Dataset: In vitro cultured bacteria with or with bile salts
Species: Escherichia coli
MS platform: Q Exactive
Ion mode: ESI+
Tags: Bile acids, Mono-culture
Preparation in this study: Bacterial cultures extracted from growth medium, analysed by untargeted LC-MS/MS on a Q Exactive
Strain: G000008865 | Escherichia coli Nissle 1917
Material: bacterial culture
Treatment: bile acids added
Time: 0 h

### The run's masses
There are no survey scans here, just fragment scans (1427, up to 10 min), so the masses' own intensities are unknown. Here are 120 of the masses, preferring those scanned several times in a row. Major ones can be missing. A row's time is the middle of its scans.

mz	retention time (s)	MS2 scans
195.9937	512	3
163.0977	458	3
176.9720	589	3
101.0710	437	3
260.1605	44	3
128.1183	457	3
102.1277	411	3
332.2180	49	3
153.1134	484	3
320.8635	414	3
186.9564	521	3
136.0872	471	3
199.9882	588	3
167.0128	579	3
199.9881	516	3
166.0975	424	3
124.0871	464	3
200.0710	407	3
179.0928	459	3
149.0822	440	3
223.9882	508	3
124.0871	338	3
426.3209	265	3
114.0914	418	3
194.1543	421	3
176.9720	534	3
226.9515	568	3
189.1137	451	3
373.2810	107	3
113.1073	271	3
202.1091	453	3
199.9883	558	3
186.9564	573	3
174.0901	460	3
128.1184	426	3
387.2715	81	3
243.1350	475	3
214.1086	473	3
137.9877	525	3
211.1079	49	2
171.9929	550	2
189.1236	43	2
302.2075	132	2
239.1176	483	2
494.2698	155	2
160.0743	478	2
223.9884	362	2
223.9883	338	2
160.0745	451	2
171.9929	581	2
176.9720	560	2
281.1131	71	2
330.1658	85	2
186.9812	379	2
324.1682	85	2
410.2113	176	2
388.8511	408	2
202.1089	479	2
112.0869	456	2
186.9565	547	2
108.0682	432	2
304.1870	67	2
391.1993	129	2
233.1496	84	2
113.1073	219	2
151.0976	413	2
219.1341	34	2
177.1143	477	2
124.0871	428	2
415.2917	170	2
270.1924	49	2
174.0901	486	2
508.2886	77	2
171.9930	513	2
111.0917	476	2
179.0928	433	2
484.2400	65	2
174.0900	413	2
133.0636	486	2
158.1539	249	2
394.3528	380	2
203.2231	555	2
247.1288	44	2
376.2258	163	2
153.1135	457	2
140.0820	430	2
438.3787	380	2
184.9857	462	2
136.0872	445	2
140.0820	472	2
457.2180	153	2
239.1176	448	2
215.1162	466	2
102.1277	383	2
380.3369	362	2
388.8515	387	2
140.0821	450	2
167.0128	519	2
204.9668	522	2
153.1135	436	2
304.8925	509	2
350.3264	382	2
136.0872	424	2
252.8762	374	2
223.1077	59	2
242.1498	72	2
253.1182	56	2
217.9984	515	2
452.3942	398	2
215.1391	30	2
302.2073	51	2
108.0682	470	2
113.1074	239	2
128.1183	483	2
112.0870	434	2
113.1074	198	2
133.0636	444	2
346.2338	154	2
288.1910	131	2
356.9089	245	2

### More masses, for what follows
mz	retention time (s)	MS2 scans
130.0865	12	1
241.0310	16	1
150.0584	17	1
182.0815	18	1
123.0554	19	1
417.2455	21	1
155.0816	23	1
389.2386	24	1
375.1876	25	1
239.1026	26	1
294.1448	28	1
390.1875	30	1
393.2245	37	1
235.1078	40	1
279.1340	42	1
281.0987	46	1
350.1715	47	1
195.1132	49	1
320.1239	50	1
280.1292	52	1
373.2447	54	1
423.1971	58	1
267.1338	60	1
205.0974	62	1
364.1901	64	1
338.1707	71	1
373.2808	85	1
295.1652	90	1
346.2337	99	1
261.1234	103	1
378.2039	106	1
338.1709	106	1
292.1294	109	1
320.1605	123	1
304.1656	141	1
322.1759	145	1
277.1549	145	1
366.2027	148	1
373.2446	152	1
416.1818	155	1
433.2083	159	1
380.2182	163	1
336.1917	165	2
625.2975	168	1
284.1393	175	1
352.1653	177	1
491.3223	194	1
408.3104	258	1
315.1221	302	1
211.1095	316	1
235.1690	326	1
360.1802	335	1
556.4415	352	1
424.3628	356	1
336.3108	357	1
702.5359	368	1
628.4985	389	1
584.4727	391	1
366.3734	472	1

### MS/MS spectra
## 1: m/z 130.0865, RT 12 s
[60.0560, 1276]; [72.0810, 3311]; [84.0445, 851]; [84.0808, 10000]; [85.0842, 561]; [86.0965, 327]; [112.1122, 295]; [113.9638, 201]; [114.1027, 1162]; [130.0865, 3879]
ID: [M+H]+ of C6H11NO2; best candidate, uncertain: Pipecolic acid, O=C(O)C1CCCCN1. Confidence 0.63. Likely class: Carboxylic acids and derivatives.
Candidates for C6H11NO2 [M+H]+, with the chance of each:
  63% Pipecolic acid, O=C(O)C1CCCCN1
  37% other
Peaks:
  130.0865 = precursor
  84.0808 = C5H10N+ (CH2O2 lost)
  84.0445 = C4H6NO+ (C2H6O lost)
  72.0810 = C4H10N+ (C2H2O2 lost)

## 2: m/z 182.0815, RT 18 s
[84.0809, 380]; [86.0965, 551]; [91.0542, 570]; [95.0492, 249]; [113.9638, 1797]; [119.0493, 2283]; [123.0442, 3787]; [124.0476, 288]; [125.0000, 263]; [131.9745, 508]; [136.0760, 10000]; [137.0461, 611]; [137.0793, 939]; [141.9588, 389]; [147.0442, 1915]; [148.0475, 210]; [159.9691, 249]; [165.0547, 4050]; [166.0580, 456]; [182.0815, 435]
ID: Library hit: Tyrosine; C9H11NO3; [M+H]+; NC(Cc1ccc(O)cc1)C(=O)O.
Peaks:
  182.0815 = precursor
  165.0547 = C9H9O3+ (NH3 lost)
  147.0442 = C9H7O2+ (H2O + NH3 lost)
  136.0760 = C8H10NO+ (CH2O2 lost)
  123.0442 = C7H7O2+ (C2H5NO lost)
  119.0493 = C8H7O+ (CH5NO2 lost)
  95.0492 = C6H7O+ (C3H5NO2 lost)
  91.0542 = C7H7+ (C2H5NO3 lost)

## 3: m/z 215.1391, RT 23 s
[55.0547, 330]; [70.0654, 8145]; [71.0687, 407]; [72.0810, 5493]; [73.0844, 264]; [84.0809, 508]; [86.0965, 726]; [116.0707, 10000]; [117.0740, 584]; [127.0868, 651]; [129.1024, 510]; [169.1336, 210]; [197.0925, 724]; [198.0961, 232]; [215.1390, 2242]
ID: Putatively Valylproline (C10H18N2O3, [M+H]+): CC(C)C(N)C(=O)N1CCCC1C(=O)O. Compound class: Organic acids and derivatives / Carboxylic acids and derivatives.
Peaks:
  215.1390 = precursor
  129.1024 = C6H13N2O+ (C4H6O2 lost)
  127.0868 = C6H11N2O+ (C4H8O2 lost)
  116.0707 = C5H10NO2+ from *N1CCCC1C(=O)O
  86.0965 = C5H12N+
  84.0809 = C5H10N+
  72.0810 = C4H10N+ valine immonium
  70.0654 = C4H8N+ pyrrolinium (proline/pyrrolidine immonium)
  55.0547 = C4H7+

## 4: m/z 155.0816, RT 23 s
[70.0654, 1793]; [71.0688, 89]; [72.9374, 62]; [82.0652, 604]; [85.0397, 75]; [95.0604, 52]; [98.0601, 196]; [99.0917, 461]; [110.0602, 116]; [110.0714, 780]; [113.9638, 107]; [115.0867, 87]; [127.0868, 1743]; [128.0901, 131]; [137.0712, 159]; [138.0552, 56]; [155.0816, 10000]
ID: [M+H]+ of C7H10N2O2; probably Cyclo-prolylglycine, O=C1NCC(=O)N2CCCC12 or a near isomer. Confidence 0.86. Likely class: Carboxylic acids and derivatives.
Peaks:
  155.0816 = precursor
  137.0712 = C7H9N2O+ (H2O lost)
  127.0868 = C6H11N2O+ (CO lost)
  110.0602 = C6H8NO+ (CH3NO lost)
  99.0917 = C5H11N2+ (C2O2 lost)
  98.0601 = C5H8NO+ (C2H3NO lost)
  85.0397 = C3H5N2O+ (C4H6O lost)
  82.0652 = C5H8N+ (C2H3NO2 lost)
  70.0654 = C4H8N+ (C3H3NO2 lost)

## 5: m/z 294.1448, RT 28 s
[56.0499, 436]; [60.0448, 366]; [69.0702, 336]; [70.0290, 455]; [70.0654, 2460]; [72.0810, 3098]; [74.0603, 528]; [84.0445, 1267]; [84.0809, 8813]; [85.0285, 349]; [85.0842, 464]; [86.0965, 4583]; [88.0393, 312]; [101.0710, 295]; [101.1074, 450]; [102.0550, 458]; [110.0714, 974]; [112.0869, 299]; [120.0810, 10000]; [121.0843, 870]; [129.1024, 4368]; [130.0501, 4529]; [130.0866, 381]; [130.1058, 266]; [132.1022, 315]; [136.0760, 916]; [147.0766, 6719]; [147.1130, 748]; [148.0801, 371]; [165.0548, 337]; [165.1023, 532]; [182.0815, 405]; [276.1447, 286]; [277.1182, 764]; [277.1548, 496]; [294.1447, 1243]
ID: Formula C14H19N3O4, ion [M+H]+. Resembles Phe-Gln (c1cccc(CC(N)C(=O)NC(CCC(N)=O)C(=O)O)c1) but not peak for peak; possibly an isomer.
Peaks:
  294.1447 = precursor
  277.1182 = C14H17N2O4+ (NH3 lost)
  165.1023 = C9H13N2O+
  147.1130 = C6H15N2O2+
  147.0766 = C5H11N2O3+
  130.0866 = C6H12NO2+
  130.0501 = C5H8NO3+
  129.1024 = C6H13N2O+
  120.0810 = C8H10N+
  101.1074 = C5H13N2+
  101.0710 = C4H9N2O+
  86.0965 = C5H12N+
  84.0809 = C5H10N+
  84.0445 = C4H6NO+

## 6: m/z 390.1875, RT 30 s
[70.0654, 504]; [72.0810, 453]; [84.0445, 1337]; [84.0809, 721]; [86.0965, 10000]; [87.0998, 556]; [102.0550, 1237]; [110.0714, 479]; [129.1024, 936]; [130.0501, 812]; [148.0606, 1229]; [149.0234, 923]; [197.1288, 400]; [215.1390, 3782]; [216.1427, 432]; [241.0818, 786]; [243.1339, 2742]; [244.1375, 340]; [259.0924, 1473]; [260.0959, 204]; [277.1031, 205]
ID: [M+H]+ of C16H27N3O8; a weak lead is Leu-Glu-Glu, CC(C)CC(N)C(=O)NC(CCC(=O)O)C(=O)NC(CCC(=O)O)C(=O)O or something close to it. Confidence 0.52. Likely class: Polypeptides.
Candidates for C16H27N3O8 [M+H]+, with the chance of each:
  40% Leu-Glu-Glu, CC(C)CC(N)C(=O)NC(CCC(=O)O)C(=O)NC(CCC(=O)O)C(=O)O
  6% Ile-Glu-Glu, CCC(C)C(N)C(=O)NC(CCC(=O)O)C(=O)NC(CCC(=O)O)C(=O)O
  54% other
Peaks:
  259.0924 = C10H15N2O6+
  243.1339 = C11H19N2O4+
  241.0818 = C10H13N2O5+
  215.1390 = C10H19N2O3+
  149.0234 = C8H5O3+
  148.0606 = C5H10NO4+
  130.0501 = C5H8NO3+
  129.1024 = C6H13N2O+
  110.0714 = C5H8N3+
  102.0550 = C4H8NO2+
  86.0965 = C5H12N+
  84.0809 = C5H10N+
  84.0445 = C4H6NO+
  72.0810 = C4H10N+
  70.0654 = C4H8N+

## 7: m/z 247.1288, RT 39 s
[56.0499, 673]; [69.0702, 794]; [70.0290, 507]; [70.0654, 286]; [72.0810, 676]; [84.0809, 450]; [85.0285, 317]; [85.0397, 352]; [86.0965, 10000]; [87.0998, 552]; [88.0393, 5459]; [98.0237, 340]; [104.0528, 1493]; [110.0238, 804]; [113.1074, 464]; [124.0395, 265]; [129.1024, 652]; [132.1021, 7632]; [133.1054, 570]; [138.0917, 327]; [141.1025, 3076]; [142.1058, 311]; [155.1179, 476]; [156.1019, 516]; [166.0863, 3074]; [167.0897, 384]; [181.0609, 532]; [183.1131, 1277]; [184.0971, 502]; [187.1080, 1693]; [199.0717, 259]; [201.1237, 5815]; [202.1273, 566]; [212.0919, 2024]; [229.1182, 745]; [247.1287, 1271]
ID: Level 2: aspartylleucine | C10H18N2O5 | [M+H]+ | C(C(C)C)C(NC(=O)C(N)CC(=O)O)C(=O)O No standard was run, so an isomer is possible. Class: Organic acids and derivatives / Carboxylic acids and derivatives.
Peaks:
  247.1287 = precursor
  229.1182 = C10H17N2O4+ (H2O lost)
  212.0919 = C10H14NO4+ (H2O + NH3 lost)
  201.1237 = C9H17N2O3+ (CH2O2 lost)
  187.1080 = C8H15N2O3+ (C2H4O2 lost)
  184.0971 = C9H14NO3+ (CH5NO2 lost)
  183.1131 = C9H15N2O2+ (CH2O2 + H2O lost)
  166.0863 = C9H12NO2+
  156.1019 = C8H14NO2+ (C2H5NO3 lost)
  155.1179 = C8H15N2O+ (C2H4O4 lost)
  141.1025 = C7H13N2O+
  132.1021 = C6H14NO2+
  129.1024 = C6H13N2O+
  124.0395 = C6H6NO2+
  113.1074 = C6H13N2+
  110.0238 = C5H4NO2+
  98.0237 = C4H4NO2+
  88.0393 = C3H6NO2+
  86.0965 = C5H12N+
  85.0397 = C3H5N2O+
  84.0809 = C5H10N+
  72.0810 = C4H10N+
  70.0654 = C4H8N+
  70.0290 = C3H4NO+
  69.0702 = C5H9+
  56.0499 = C3H6N+

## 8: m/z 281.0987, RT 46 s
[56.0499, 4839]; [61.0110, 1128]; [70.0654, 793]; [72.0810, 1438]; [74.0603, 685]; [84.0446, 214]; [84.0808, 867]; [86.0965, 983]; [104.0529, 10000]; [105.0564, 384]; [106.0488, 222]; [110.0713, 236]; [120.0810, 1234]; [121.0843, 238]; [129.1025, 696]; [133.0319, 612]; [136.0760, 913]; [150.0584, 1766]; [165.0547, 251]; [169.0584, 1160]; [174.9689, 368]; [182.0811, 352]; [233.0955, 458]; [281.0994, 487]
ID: [M+H]+ of C10H20N2O3S2; probably H-met-met-oh, CSCCC(N)C(=O)NC(CCSC)C(=O)O or a near isomer. Confidence 0.76. Likely class: Carboxylic acids and derivatives.
Peaks:
  281.0994 = precursor
  233.0955 = C9H17N2O3S+ (CH4S lost)
  150.0584 = C5H12NO2S+
  136.0760 = C8H10NO+
  133.0319 = C5H9O2S+
  129.1025 = C6H13N2O+
  120.0810 = C8H10N+
  104.0529 = C4H10NS+
  86.0965 = C5H12N+
  84.0808 = C5H10N+
  74.0603 = C3H8NO+
  72.0810 = C4H10N+
  70.0654 = C4H8N+
  61.0110 = C2H5S+
  56.0499 = C3H6N+

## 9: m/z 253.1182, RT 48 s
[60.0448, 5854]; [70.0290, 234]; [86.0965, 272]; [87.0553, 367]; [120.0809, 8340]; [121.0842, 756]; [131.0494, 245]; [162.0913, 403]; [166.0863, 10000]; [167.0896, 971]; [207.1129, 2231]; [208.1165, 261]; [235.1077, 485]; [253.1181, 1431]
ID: Putatively Ser-phe (C12H16N2O4, [M+H]+): NC(CO)C(=O)NC(Cc1ccccc1)C(=O)O.
Peaks:
  253.1181 = precursor
  235.1077 = C12H15N2O3+ (H2O lost)
  207.1129 = C11H15N2O2+ (CH2O2 lost)
  166.0863 = C9H12NO2+ from *NC(Cc1ccccc1)C(=O)O
  162.0913 = C10H12NO+ (C2H5NO3 lost)
  131.0494 = C9H7O+
  120.0809 = C8H10N+ phenylalanine immonium
  87.0553 = C3H7N2O+
  86.0965 = C5H12N+
  60.0448 = C2H6NO+

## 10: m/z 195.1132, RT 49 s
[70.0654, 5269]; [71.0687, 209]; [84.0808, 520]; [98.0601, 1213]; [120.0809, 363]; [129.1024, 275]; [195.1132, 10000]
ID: [M+H]+ of C10H14N2O2; a weak lead is O=C1C2CCCN2C(=O)C2CCCN12 or something close to it. Confidence 0.63. Likely class: Carboxylic acids and derivatives.
Peaks:
  195.1132 = precursor
  129.1024 = C6H13N2O+ (C4H2O lost)
  120.0809 = C8H10N+ (C2H5NO2 lost)
  98.0601 = C5H8NO+ (C5H7NO lost)
  84.0808 = C5H10N+
  70.0654 = C4H8N+

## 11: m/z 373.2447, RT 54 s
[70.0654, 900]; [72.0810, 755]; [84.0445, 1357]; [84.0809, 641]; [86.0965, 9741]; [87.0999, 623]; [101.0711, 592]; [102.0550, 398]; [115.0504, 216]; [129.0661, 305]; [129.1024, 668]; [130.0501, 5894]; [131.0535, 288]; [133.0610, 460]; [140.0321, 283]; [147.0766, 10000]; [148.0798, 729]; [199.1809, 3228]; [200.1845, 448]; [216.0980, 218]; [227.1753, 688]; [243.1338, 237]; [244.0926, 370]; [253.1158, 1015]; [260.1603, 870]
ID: [M+H]+ of C17H32N4O5; a weak lead is Ile-Ile-Gln, CCC(C)C(N)C(=O)NC(C(=O)NC(CCC(N)=O)C(=O)O)C(C)CC or something close to it. Confidence 0.52.
Candidates for C17H32N4O5 [M+H]+, with the chance of each:
  12% Ile-Ile-Gln, CCC(C)C(N)C(=O)NC(C(=O)NC(CCC(N)=O)C(=O)O)C(C)CC
  4% Ile-Leu-Gln, CCC(C)C(N)C(=O)NC(CC(C)C)C(=O)NC(CCC(N)=O)C(=O)O
  3% Leu-Leu-Gln, CC(C)CC(N)C(=O)NC(CC(C)C)C(=O)NC(CCC(N)=O)C(=O)O
  81% other
Peaks:
  260.1603 = C11H22N3O4+
  227.1753 = C12H23N2O2+
  199.1809 = C11H23N2O+
  147.0766 = C5H11N2O3+
  133.0610 = C4H9N2O3+
  130.0501 = C5H8NO3+
  129.1024 = C6H13N2O+
  101.0711 = C4H9N2O+
  86.0965 = C5H12N+
  84.0809 = C5H10N+
  84.0445 = C4H6NO+
  72.0810 = C4H10N+
  70.0654 = C4H8N+

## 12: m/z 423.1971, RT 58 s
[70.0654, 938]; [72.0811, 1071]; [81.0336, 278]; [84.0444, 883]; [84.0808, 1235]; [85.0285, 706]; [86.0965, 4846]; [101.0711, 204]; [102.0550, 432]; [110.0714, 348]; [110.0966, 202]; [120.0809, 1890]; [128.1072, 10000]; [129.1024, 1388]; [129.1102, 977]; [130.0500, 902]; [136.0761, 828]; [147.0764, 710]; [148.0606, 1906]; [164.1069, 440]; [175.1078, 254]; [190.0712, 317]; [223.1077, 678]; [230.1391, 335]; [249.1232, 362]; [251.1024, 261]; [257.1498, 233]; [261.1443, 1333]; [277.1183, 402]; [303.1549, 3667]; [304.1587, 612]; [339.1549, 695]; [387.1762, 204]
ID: [M+H]+ of C17H30N2O10; a weak lead is N-Fructosyl isoleucylglutamate, CCC(C)C(NCC1(O)OCC(O)C(O)C1O)C(=O)NC(CCC(=O)O)C(=O)O or something close to it. Confidence 0.55. Likely class: Carboxylic acids and derivatives.
Candidates for C17H30N2O10 [M+H]+, with the chance of each:
  17% N-Fructosyl isoleucylglutamate, CCC(C)C(NCC1(O)OCC(O)C(O)C1O)C(=O)NC(CCC(=O)O)C(=O)O
  83% other
Peaks:
  339.1549 = C16H23N2O6+
  303.1549 = C13H23N2O6+
  277.1183 = C14H17N2O4+
  261.1443 = C11H21N2O5+
  223.1077 = C11H15N2O3+
  164.1069 = C10H14NO+
  148.0606 = C5H10NO4+
  147.0764 = C5H11N2O3+
  136.0761 = C8H10NO+
  130.0500 = C5H8NO3+
  129.1024 = C6H13N2O+
  128.1072 = C7H14NO+
  120.0809 = C8H10N+
  102.0550 = C4H8NO2+
  86.0965 = C5H12N+
  85.0285 = C4H5O2+
  84.0808 = C5H10N+
  84.0444 = C4H6NO+
  72.0811 = C4H10N+
  70.0654 = C4H8N+

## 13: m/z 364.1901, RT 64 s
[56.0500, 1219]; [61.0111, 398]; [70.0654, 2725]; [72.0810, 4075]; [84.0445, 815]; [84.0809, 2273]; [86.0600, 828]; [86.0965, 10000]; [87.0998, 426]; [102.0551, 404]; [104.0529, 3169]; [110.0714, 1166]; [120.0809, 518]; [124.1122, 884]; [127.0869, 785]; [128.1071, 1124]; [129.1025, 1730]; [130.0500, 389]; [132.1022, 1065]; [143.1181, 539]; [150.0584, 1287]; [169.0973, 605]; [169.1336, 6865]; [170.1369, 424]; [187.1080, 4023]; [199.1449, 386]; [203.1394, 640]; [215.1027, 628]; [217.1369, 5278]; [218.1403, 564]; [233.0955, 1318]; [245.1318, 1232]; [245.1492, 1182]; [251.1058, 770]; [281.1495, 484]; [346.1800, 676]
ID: [M+H]+ of C15H29N3O5S; a weak lead is Leu-Thr-Met, CSCCC(NC(=O)C(NC(=O)C(N)CC(C)C)C(C)O)C(=O)O or something close to it. Confidence 0.51.
Peaks:
  346.1800 = C15H28N3O4S+ (H2O lost)
  281.1495 = C14H21N2O4+
  251.1058 = C9H19N2O4S+
  245.1492 = C11H21N2O4+
  245.1318 = C11H21N2O2S+
  233.0955 = C9H17N2O3S+
  217.1369 = C10H21N2OS+
  215.1027 = C9H15N2O4+
  203.1394 = C9H19N2O3+
  187.1080 = C8H15N2O3+
  169.1336 = C9H17N2O+
  169.0973 = C8H13N2O2+
  150.0584 = C5H12NO2S+
  143.1181 = C7H15N2O+
  132.1022 = C6H14NO2+
  129.1025 = C6H13N2O+
  128.1071 = C7H14NO+
  127.0869 = C6H11N2O+
  124.1122 = C8H14N+
  120.0809 = C8H10N+
  110.0714 = C5H8N3+
  104.0529 = C4H10NS+
  102.0551 = C4H8NO2+
  86.0965 = C5H12N+
  86.0600 = C4H8NO+
  84.0809 = C5H10N+
  84.0445 = C4H6NO+
  72.0810 = C4H10N+
  70.0654 = C4H8N+
  56.0500 = C3H6N+

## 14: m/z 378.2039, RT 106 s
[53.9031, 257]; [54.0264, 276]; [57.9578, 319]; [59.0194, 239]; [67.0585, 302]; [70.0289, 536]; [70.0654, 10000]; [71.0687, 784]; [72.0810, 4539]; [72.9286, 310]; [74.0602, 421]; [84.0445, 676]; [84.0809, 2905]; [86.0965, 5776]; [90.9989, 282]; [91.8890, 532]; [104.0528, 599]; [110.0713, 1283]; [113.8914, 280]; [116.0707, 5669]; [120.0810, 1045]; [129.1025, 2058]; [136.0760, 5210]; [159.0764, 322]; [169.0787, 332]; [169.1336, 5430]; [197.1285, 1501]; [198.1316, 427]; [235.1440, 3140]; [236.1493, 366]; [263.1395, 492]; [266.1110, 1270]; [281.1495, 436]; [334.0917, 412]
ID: [M+H]+ of C19H27N3O5; a weak lead is Val-Tyr-Pro, CC(C)C(N)C(=O)NC(Cc1ccc(O)cc1)C(=O)N1CCCC1C(=O)O or something close to it. Confidence 0.52. Likely class: Carboxylic acids and derivatives.
Candidates for C19H27N3O5 [M+H]+, with the chance of each:
  25% Val-Tyr-Pro, CC(C)C(N)C(=O)NC(Cc1ccc(O)cc1)C(=O)N1CCCC1C(=O)O
  21% Tyr-Val-Pro, CC(C)C(NC(=O)C(N)Cc1ccc(O)cc1)C(=O)N1CCCC1C(=O)O
  54% other
Peaks:
  281.1495 = C14H21N2O4+ (C5H7NO lost)
  263.1395 = C14H19N2O3+
  235.1440 = C13H19N2O2+
  197.1285 = C10H17N2O2+
  169.1336 = C9H17N2O+
  136.0760 = C8H10NO+
  129.1025 = C6H13N2O+
  120.0810 = C8H10N+
  116.0707 = C5H10NO2+
  110.0713 = C5H8N3+
  86.0965 = C5H12N+
  84.0809 = C5H10N+
  84.0445 = C4H6NO+
  74.0602 = C3H8NO+
  72.0810 = C4H10N+
  70.0654 = C4H8N+
  70.0289 = C3H4NO+

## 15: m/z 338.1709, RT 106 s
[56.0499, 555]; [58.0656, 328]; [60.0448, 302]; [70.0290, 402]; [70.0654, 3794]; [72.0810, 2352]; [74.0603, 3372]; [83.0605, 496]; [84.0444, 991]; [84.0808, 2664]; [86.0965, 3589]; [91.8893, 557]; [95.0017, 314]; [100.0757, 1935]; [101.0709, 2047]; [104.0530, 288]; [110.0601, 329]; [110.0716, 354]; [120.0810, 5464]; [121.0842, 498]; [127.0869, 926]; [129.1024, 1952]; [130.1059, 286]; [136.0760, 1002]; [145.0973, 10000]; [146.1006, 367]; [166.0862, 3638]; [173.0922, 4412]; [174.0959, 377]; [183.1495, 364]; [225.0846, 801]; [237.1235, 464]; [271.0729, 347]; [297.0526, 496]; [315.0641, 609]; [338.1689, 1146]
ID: [M+H]+ of C16H23N3O5; a weak lead is Thr-Ala-Phe, CC(NC(=O)C(N)C(C)O)C(=O)NC(Cc1ccccc1)C(=O)O or something close to it. Confidence 0.52.
Candidates for C16H23N3O5 [M+H]+, with the chance of each:
  27% Thr-Ala-Phe, CC(NC(=O)C(N)C(C)O)C(=O)NC(Cc1ccccc1)C(=O)O
  5% Ala-Thr-Phe, CC(N)C(=O)NC(C(=O)NC(Cc1ccccc1)C(=O)O)C(C)O
  68% other
Peaks:
  338.1689 = precursor
  237.1235 = C12H17N2O3+
  173.0922 = C7H13N2O3+
  166.0862 = C9H12NO2+
  145.0973 = C6H13N2O2+
  136.0760 = C8H10NO+
  129.1024 = C6H13N2O+
  127.0869 = C6H11N2O+
  120.0810 = C8H10N+
  101.0709 = C4H9N2O+
  100.0757 = C5H10NO+
  86.0965 = C5H12N+
  84.0808 = C5H10N+
  84.0444 = C4H6NO+
  83.0605 = C4H7N2+
  74.0603 = C3H8NO+
  72.0810 = C4H10N+
  70.0654 = C4H8N+
  70.0290 = C3H4NO+
  56.0499 = C3H6N+

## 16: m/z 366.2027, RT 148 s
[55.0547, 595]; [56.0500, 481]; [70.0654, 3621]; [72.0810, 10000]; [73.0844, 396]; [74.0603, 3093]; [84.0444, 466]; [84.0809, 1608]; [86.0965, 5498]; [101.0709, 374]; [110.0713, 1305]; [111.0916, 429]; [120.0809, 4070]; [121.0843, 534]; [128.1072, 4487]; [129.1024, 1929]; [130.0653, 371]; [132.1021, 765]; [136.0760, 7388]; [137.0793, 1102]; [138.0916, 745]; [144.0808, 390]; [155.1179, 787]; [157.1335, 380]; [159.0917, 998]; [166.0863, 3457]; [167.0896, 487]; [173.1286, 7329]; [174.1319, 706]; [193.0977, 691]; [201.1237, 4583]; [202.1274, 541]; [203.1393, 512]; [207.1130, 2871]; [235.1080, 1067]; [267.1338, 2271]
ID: [M+H]+ of C18H27N3O5; a weak lead is Ser-Ile-Phe, CCC(C)C(NC(=O)C(N)CO)C(=O)NC(Cc1ccccc1)C(=O)O or something close to it. Confidence 0.51. Likely class: Polypeptides.
Peaks:
  267.1338 = C13H19N2O4+ (C5H9NO lost)
  235.1080 = C12H15N2O3+
  207.1130 = C11H15N2O2+
  203.1393 = C9H19N2O3+
  201.1237 = C9H17N2O3+
  193.0977 = C10H13N2O2+
  173.1286 = C8H17N2O2+
  166.0863 = C9H12NO2+
  159.0917 = C10H11N2+
  155.1179 = C8H15N2O+
  138.0916 = C8H12NO+
  136.0760 = C8H10NO+
  132.1021 = C6H14NO2+
  129.1024 = C6H13N2O+
  128.1072 = C7H14NO+
  120.0809 = C8H10N+
  111.0916 = C6H11N2+
  110.0713 = C5H8N3+
  86.0965 = C5H12N+
  84.0809 = C5H10N+
  84.0444 = C4H6NO+
  74.0603 = C3H8NO+
  72.0810 = C4H10N+
  70.0654 = C4H8N+
  56.0500 = C3H6N+
  55.0547 = C4H7+

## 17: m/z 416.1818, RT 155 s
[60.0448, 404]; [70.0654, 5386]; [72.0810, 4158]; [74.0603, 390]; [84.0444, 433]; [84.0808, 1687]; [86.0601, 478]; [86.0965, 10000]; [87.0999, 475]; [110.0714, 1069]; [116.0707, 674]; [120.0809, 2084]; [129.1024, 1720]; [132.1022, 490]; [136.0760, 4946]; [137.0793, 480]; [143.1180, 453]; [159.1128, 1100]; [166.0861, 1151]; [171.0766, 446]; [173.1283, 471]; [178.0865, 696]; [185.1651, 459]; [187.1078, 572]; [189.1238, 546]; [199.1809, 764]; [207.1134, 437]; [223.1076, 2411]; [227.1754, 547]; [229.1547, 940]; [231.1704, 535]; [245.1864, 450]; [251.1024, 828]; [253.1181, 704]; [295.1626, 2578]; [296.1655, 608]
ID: [M+H]+ of C21H25N3O6; a weak lead is Tyr-Ser-Phe, NC(Cc1ccc(O)cc1)C(=O)NC(CO)C(=O)NC(Cc1ccccc1)C(=O)O or something close to it. Confidence 0.52.
Candidates for C21H25N3O6 [M+H]+, with the chance of each:
  23% Tyr-Ser-Phe, NC(Cc1ccc(O)cc1)C(=O)NC(CO)C(=O)NC(Cc1ccccc1)C(=O)O
  5% Ser-Tyr-Phe, NC(CO)C(=O)NC(Cc1ccc(O)cc1)C(=O)NC(Cc1ccccc1)C(=O)O
  72% other
Peaks:
  253.1181 = C12H17N2O4+
  251.1024 = C12H15N2O4+
  229.1547 = C11H21N2O3+
  223.1076 = C11H15N2O3+
  207.1134 = C11H15N2O2+
  189.1238 = C8H17N2O3+
  187.1078 = C8H15N2O3+
  178.0865 = C10H12NO2+
  173.1283 = C8H17N2O2+
  171.0766 = C7H11N2O3+
  166.0861 = C9H12NO2+
  159.1128 = C7H15N2O2+
  143.1180 = C7H15N2O+
  136.0760 = C8H10NO+
  132.1022 = C6H14NO2+
  129.1024 = C6H13N2O+
  120.0809 = C8H10N+
  116.0707 = C5H10NO2+
  110.0714 = C5H8N3+
  86.0965 = C5H12N+
  86.0601 = C4H8NO+
  84.0808 = C5H10N+
  84.0444 = C4H6NO+
  72.0810 = C4H10N+
  70.0654 = C4H8N+
  60.0448 = C2H6NO+

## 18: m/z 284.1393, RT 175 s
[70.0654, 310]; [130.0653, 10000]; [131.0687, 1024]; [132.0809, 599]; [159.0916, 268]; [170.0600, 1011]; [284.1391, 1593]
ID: Putatively cyclo(L-Trp-L-Pro) (C16H17N3O2, [M+H]+): O=C1NC(Cc2c[nH]c3ccccc23)C(=O)N2CCCC12. Belongs to Carboxylic acids and derivatives.
Peaks:
  284.1391 = precursor
  170.0600 = C11H8NO+
  159.0916 = C10H11N2+ tryptophan immonium
  132.0809 = C9H10N+ from *Cc1c[nH]c2ccccc12
  130.0653 = C9H8N+ indolylmethyl (quinolinium)

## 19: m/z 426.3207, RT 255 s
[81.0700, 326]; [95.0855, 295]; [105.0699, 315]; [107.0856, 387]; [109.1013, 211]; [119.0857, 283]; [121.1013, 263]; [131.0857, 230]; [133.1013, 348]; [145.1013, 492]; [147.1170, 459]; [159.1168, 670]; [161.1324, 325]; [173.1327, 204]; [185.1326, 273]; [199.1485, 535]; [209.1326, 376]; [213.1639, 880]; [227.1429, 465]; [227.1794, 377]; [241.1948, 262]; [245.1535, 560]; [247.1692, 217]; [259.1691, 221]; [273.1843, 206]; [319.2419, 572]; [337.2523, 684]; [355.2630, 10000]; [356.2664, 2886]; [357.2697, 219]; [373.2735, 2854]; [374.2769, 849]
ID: [M+NH4]+ of cholic acid (C24H40O5); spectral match. CC(CCC(=O)O)C1CCC2C3C(O)CC4CC(O)CCC4(C)C3CC(O)C12C.
Peaks:
  373.2735 = C24H37O3+ (2 H2O + NH3 lost)
  355.2630 = C24H35O2+
  337.2523 = C24H33O+
  227.1794 = C17H23+
  227.1429 = C16H19O+
  213.1639 = C16H21+
  209.1326 = C16H17+
  199.1485 = C15H19+
  185.1326 = C14H17+
  173.1327 = C13H17+
  161.1324 = C12H17+
  159.1168 = C12H15+
  147.1170 = C11H15+
  145.1013 = C11H13+
  133.1013 = C10H13+
  131.0857 = C10H11+
  121.1013 = C9H13+
  119.0857 = C9H11+
  107.0856 = C8H11+
  105.0699 = C8H9+
  95.0855 = C7H11+
  81.0700 = C6H9+

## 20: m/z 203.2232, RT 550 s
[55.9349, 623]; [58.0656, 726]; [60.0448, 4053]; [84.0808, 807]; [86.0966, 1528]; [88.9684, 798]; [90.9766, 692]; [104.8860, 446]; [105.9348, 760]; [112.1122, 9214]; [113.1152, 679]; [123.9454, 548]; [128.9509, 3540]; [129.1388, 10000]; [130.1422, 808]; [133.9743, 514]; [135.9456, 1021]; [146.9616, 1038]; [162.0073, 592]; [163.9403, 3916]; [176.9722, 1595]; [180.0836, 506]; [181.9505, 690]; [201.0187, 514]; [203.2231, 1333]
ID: [M+H]+ of C10H26N4, probably Spermine, NCCCNCCCCNCCCN. Much of the strong signal is not assigned to this ion.

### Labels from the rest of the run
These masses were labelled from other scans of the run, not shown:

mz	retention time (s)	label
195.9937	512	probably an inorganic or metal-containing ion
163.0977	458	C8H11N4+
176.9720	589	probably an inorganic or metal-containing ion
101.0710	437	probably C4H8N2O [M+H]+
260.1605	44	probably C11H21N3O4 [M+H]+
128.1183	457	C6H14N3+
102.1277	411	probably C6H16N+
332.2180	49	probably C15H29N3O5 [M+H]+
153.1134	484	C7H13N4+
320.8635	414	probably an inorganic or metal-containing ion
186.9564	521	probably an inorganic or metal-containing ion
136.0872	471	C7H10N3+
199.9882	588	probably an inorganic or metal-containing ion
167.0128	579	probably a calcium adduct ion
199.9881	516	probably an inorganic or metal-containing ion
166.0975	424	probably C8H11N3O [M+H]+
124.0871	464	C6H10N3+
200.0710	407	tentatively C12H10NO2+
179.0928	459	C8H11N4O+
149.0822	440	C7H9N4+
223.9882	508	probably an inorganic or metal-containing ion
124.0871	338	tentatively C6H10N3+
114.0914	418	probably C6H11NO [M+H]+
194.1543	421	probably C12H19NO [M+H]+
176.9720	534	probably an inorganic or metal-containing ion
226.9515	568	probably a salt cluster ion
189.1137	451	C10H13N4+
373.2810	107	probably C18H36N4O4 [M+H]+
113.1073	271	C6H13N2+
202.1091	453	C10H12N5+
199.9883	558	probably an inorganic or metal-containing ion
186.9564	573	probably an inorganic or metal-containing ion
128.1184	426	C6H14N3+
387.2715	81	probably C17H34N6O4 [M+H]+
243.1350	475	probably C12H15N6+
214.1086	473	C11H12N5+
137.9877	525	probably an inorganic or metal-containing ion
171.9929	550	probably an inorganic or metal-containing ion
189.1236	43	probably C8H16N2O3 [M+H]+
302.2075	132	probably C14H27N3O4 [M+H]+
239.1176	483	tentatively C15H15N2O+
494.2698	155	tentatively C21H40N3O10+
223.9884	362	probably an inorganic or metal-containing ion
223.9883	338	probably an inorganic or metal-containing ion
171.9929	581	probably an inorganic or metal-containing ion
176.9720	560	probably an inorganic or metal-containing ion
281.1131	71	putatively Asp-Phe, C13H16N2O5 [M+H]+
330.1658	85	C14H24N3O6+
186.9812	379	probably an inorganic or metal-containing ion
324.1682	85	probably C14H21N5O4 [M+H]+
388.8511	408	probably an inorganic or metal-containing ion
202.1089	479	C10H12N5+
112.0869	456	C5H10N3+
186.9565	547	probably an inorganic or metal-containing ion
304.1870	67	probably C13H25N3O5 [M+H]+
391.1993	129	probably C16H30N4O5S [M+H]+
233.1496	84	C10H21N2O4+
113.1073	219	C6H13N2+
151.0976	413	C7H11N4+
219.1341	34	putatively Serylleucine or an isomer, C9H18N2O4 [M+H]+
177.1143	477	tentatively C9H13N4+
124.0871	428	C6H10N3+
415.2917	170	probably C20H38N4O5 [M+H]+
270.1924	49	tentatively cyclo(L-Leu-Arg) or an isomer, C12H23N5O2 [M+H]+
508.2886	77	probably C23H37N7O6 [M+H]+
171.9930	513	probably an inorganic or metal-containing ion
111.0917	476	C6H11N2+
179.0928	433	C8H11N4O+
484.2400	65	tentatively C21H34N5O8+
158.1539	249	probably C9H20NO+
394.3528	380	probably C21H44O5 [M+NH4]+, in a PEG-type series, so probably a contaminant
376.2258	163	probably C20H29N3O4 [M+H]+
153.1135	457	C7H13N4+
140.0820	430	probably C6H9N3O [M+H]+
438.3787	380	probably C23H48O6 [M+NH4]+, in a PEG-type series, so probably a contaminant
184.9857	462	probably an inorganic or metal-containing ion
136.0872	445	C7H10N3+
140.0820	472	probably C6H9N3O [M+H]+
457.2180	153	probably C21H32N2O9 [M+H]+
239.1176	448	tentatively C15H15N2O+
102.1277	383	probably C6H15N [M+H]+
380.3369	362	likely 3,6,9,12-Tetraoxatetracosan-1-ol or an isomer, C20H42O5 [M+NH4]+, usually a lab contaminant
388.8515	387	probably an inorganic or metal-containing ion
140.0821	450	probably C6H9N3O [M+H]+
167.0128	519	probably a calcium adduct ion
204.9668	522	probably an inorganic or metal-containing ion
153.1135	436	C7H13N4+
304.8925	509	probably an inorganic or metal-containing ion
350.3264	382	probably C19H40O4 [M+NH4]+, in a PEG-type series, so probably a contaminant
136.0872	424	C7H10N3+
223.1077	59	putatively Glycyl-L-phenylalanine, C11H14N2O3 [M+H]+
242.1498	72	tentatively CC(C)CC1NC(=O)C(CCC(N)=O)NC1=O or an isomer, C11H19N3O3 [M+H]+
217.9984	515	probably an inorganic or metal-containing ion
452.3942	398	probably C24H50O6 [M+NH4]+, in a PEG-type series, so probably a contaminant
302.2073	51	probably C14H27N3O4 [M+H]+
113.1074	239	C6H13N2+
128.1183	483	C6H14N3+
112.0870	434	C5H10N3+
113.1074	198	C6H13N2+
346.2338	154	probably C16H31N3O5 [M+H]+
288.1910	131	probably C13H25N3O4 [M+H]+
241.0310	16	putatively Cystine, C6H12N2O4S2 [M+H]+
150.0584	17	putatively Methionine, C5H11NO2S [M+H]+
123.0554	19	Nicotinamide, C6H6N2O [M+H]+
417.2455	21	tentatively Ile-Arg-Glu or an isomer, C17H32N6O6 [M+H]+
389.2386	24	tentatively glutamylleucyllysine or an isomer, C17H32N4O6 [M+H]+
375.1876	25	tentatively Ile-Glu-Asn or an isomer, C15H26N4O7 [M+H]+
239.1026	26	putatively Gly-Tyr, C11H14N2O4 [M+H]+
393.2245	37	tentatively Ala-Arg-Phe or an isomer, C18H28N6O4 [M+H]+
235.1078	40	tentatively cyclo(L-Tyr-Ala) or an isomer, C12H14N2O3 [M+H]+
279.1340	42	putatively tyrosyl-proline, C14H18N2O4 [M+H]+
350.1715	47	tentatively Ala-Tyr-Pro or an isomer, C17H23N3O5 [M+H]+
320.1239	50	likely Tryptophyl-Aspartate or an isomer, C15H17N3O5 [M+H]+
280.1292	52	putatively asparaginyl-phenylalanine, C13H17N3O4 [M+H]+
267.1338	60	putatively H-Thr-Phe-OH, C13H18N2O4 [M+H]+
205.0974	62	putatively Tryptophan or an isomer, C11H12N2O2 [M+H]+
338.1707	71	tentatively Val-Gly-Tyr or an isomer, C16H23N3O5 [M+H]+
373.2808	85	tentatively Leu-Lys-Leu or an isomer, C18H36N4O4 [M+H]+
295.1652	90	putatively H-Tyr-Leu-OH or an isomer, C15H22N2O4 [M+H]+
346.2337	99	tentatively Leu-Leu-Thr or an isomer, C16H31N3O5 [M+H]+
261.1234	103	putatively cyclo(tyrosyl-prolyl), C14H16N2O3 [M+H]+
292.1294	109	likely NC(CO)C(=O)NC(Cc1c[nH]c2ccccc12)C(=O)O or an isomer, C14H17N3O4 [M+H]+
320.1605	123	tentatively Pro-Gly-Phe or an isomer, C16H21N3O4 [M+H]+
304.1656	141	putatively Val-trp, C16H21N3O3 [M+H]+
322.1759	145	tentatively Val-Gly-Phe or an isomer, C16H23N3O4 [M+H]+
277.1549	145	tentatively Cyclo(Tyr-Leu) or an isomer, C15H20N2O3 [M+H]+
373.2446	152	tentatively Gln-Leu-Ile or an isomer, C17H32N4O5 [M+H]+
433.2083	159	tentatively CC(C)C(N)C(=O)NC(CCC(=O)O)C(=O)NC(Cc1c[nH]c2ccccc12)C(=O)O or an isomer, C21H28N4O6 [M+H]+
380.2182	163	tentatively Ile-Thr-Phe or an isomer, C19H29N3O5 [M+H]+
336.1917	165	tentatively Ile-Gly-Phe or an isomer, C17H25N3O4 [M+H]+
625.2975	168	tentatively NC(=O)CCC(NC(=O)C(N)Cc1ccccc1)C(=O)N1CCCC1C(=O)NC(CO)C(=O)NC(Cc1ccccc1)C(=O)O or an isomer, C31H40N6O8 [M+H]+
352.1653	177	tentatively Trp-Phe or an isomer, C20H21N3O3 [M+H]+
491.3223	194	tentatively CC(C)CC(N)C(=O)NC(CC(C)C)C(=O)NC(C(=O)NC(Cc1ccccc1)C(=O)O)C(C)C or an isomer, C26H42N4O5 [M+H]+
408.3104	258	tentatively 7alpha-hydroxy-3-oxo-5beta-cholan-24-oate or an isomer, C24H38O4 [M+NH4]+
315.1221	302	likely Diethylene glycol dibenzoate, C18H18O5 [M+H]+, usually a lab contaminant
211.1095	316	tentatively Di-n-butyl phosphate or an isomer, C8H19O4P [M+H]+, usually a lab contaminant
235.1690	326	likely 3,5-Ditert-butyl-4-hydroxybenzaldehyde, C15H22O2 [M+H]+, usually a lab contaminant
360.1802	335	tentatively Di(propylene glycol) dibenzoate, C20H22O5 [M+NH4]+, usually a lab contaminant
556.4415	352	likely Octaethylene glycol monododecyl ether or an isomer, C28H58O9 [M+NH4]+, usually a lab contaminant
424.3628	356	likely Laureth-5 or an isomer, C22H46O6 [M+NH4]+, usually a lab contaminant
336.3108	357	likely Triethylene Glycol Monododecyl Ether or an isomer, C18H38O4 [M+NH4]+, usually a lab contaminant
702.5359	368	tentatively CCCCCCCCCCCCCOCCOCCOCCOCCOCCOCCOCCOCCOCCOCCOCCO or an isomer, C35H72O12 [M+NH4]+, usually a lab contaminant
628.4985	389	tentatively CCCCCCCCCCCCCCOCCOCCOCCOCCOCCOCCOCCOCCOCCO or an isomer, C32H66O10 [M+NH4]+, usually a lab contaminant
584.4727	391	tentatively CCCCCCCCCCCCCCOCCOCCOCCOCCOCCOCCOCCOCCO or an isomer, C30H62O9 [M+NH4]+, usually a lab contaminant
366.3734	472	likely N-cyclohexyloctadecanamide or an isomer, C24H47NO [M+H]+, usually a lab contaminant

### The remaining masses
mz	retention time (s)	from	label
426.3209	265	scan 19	putatively cholic acid, C24H40O5 [M+NH4]+
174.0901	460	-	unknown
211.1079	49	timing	probably [M+H-2H2O]+ of the molecule that gives 247.1288 (putatively aspartylleucine or an isomer)
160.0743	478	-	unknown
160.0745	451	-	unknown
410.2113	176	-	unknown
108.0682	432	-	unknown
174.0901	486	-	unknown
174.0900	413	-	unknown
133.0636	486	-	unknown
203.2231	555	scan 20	likely Spermine, C10H26N4 [M+H]+ (the spectrum may be mixed)
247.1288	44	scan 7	putatively aspartylleucine or an isomer, C10H18N2O5 [M+H]+
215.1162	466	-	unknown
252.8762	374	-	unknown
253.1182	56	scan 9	putatively Ser-phe, C12H16N2O4 [M+H]+
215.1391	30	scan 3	putatively Valylproline, C10H18N2O3 [M+H]+
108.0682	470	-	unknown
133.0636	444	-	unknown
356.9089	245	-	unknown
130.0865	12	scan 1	tentatively Pipecolic acid, C6H11NO2 [M+H]+
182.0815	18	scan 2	putatively Tyrosine, C9H11NO3 [M+H]+
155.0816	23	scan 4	likely Cyclo-prolylglycine or an isomer, C7H10N2O2 [M+H]+
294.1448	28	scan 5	tentatively Phe-Gln or an isomer, C14H19N3O4 [M+H]+
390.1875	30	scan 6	tentatively Leu-Glu-Glu or an isomer, C16H27N3O8 [M+H]+
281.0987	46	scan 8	likely H-met-met-oh or an isomer, C10H20N2O3S2 [M+H]+
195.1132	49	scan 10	tentatively O=C1C2CCCN2C(=O)C2CCCN12 or an isomer, C10H14N2O2 [M+H]+
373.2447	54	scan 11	tentatively Ile-Ile-Gln or an isomer, C17H32N4O5 [M+H]+
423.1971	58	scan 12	tentatively N-Fructosyl isoleucylglutamate or an isomer, C17H30N2O10 [M+H]+
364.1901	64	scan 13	tentatively Leu-Thr-Met or an isomer, C15H29N3O5S [M+H]+
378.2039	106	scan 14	tentatively Val-Tyr-Pro or an isomer, C19H27N3O5 [M+H]+
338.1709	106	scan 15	tentatively Thr-Ala-Phe or an isomer, C16H23N3O5 [M+H]+
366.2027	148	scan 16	tentatively Ser-Ile-Phe or an isomer, C18H27N3O5 [M+H]+
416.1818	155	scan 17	tentatively Tyr-Ser-Phe or an isomer, C21H25N3O6 [M+H]+
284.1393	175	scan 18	putatively cyclo(L-Trp-L-Pro), C16H17N3O2 [M+H]+

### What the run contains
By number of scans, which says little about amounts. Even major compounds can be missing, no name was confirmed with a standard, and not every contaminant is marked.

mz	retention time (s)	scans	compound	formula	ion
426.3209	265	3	putatively cholic acid	C24H40O5	[M+NH4]+
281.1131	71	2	putatively Asp-Phe	C13H16N2O5	[M+H]+
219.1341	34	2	putatively Serylleucine or an isomer	C9H18N2O4	[M+H]+
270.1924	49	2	tentatively cyclo(L-Leu-Arg) or an isomer	C12H23N5O2	[M+H]+
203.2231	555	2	likely Spermine (the spectrum may be mixed)	C10H26N4	[M+H]+
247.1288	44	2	putatively aspartylleucine or an isomer	C10H18N2O5	[M+H]+
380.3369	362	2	likely 3,6,9,12-Tetraoxatetracosan-1-ol or an isomer, usually a lab contaminant	C20H42O5	[M+NH4]+
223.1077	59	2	putatively Glycyl-L-phenylalanine	C11H14N2O3	[M+H]+
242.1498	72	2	tentatively CC(C)CC1NC(=O)C(CCC(N)=O)NC1=O or an isomer	C11H19N3O3	[M+H]+
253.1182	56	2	putatively Ser-phe	C12H16N2O4	[M+H]+
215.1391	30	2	putatively Valylproline	C10H18N2O3	[M+H]+
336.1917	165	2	tentatively Ile-Gly-Phe or an isomer	C17H25N3O4	[M+H]+
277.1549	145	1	tentatively Cyclo(Tyr-Leu) or an isomer	C15H20N2O3	[M+H]+
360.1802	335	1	tentatively Di(propylene glycol) dibenzoate, usually a lab contaminant	C20H22O5	[M+NH4]+
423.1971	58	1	tentatively N-Fructosyl isoleucylglutamate or an isomer	C17H30N2O10	[M+H]+
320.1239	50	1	likely Tryptophyl-Aspartate or an isomer	C15H17N3O5	[M+H]+
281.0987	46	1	likely H-met-met-oh or an isomer	C10H20N2O3S2	[M+H]+
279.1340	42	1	putatively tyrosyl-proline	C14H18N2O4	[M+H]+
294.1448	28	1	tentatively Phe-Gln or an isomer	C14H19N3O4	[M+H]+
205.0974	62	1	putatively Tryptophan or an isomer	C11H12N2O2	[M+H]+
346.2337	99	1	tentatively Leu-Leu-Thr or an isomer	C16H31N3O5	[M+H]+
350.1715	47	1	tentatively Ala-Tyr-Pro or an isomer	C17H23N3O5	[M+H]+
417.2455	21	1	tentatively Ile-Arg-Glu or an isomer	C17H32N6O6	[M+H]+
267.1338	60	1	putatively H-Thr-Phe-OH	C13H18N2O4	[M+H]+
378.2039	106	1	tentatively Val-Tyr-Pro or an isomer	C19H27N3O5	[M+H]+
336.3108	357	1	likely Triethylene Glycol Monododecyl Ether or an isomer, usually a lab contaminant	C18H38O4	[M+NH4]+
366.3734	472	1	likely N-cyclohexyloctadecanamide or an isomer, usually a lab contaminant	C24H47NO	[M+H]+
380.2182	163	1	tentatively Ile-Thr-Phe or an isomer	C19H29N3O5	[M+H]+
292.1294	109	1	likely NC(CO)C(=O)NC(Cc1c[nH]c2ccccc12)C(=O)O or an isomer	C14H17N3O4	[M+H]+
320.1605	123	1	tentatively Pro-Gly-Phe or an isomer	C16H21N3O4	[M+H]+
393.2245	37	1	tentatively Ala-Arg-Phe or an isomer	C18H28N6O4	[M+H]+
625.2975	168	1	tentatively NC(=O)CCC(NC(=O)C(N)Cc1ccccc1)C(=O)N1CCCC1C(=O)NC(CO)C(=O)NC(Cc1ccccc1)C(=O)O or an isomer	C31H40N6O8	[M+H]+
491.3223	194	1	tentatively CC(C)CC(N)C(=O)NC(CC(C)C)C(=O)NC(C(=O)NC(Cc1ccccc1)C(=O)O)C(C)C or an isomer	C26H42N4O5	[M+H]+
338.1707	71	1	tentatively Val-Gly-Tyr or an isomer	C16H23N3O5	[M+H]+
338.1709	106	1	tentatively Thr-Ala-Phe or an isomer	C16H23N3O5	[M+H]+
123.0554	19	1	Nicotinamide	C6H6N2O	[M+H]+
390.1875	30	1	tentatively Leu-Glu-Glu or an isomer	C16H27N3O8	[M+H]+
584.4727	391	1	tentatively CCCCCCCCCCCCCCOCCOCCOCCOCCOCCOCCOCCOCCO or an isomer, usually a lab contaminant	C30H62O9	[M+NH4]+
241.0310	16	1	putatively Cystine	C6H12N2O4S2	[M+H]+
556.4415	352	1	likely Octaethylene glycol monododecyl ether or an isomer, usually a lab contaminant	C28H58O9	[M+NH4]+
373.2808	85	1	tentatively Leu-Lys-Leu or an isomer	C18H36N4O4	[M+H]+
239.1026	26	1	putatively Gly-Tyr	C11H14N2O4	[M+H]+
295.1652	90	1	putatively H-Tyr-Leu-OH or an isomer	C15H22N2O4	[M+H]+
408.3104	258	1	tentatively 7alpha-hydroxy-3-oxo-5beta-cholan-24-oate or an isomer	C24H38O4	[M+NH4]+
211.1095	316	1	tentatively Di-n-butyl phosphate or an isomer, usually a lab contaminant	C8H19O4P	[M+H]+
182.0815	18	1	putatively Tyrosine	C9H11NO3	[M+H]+
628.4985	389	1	tentatively CCCCCCCCCCCCCCOCCOCCOCCOCCOCCOCCOCCOCCOCCO or an isomer, usually a lab contaminant	C32H66O10	[M+NH4]+
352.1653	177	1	tentatively Trp-Phe or an isomer	C20H21N3O3	[M+H]+
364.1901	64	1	tentatively Leu-Thr-Met or an isomer	C15H29N3O5S	[M+H]+
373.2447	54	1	tentatively Ile-Ile-Gln or an isomer	C17H32N4O5	[M+H]+
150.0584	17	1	putatively Methionine	C5H11NO2S	[M+H]+
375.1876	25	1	tentatively Ile-Glu-Asn or an isomer	C15H26N4O7	[M+H]+
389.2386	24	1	tentatively glutamylleucyllysine or an isomer	C17H32N4O6	[M+H]+
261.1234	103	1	putatively cyclo(tyrosyl-prolyl)	C14H16N2O3	[M+H]+
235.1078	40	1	tentatively cyclo(L-Tyr-Ala) or an isomer	C12H14N2O3	[M+H]+
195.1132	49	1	tentatively O=C1C2CCCN2C(=O)C2CCCN12 or an isomer	C10H14N2O2	[M+H]+
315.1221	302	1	likely Diethylene glycol dibenzoate, usually a lab contaminant	C18H18O5	[M+H]+
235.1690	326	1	likely 3,5-Ditert-butyl-4-hydroxybenzaldehyde, usually a lab contaminant	C15H22O2	[M+H]+
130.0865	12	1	tentatively Pipecolic acid	C6H11NO2	[M+H]+
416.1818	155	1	tentatively Tyr-Ser-Phe or an isomer	C21H25N3O6	[M+H]+
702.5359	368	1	tentatively CCCCCCCCCCCCCOCCOCCOCCOCCOCCOCCOCCOCCOCCOCCOCCO or an isomer, usually a lab contaminant	C35H72O12	[M+NH4]+
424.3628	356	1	likely Laureth-5 or an isomer, usually a lab contaminant	C22H46O6	[M+NH4]+
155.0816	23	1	likely Cyclo-prolylglycine or an isomer	C7H10N2O2	[M+H]+
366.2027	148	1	tentatively Ser-Ile-Phe or an isomer	C18H27N3O5	[M+H]+
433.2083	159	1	tentatively CC(C)C(N)C(=O)NC(CCC(=O)O)C(=O)NC(Cc1c[nH]c2ccccc12)C(=O)O or an isomer	C21H28N4O6	[M+H]+
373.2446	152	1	tentatively Gln-Leu-Ile or an isomer	C17H32N4O5	[M+H]+
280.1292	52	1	putatively asparaginyl-phenylalanine	C13H17N3O4	[M+H]+
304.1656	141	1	putatively Val-trp	C16H21N3O3	[M+H]+
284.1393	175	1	putatively cyclo(L-Trp-L-Pro)	C16H17N3O2	[M+H]+
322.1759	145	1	tentatively Val-Gly-Phe or an isomer	C16H23N3O4	[M+H]+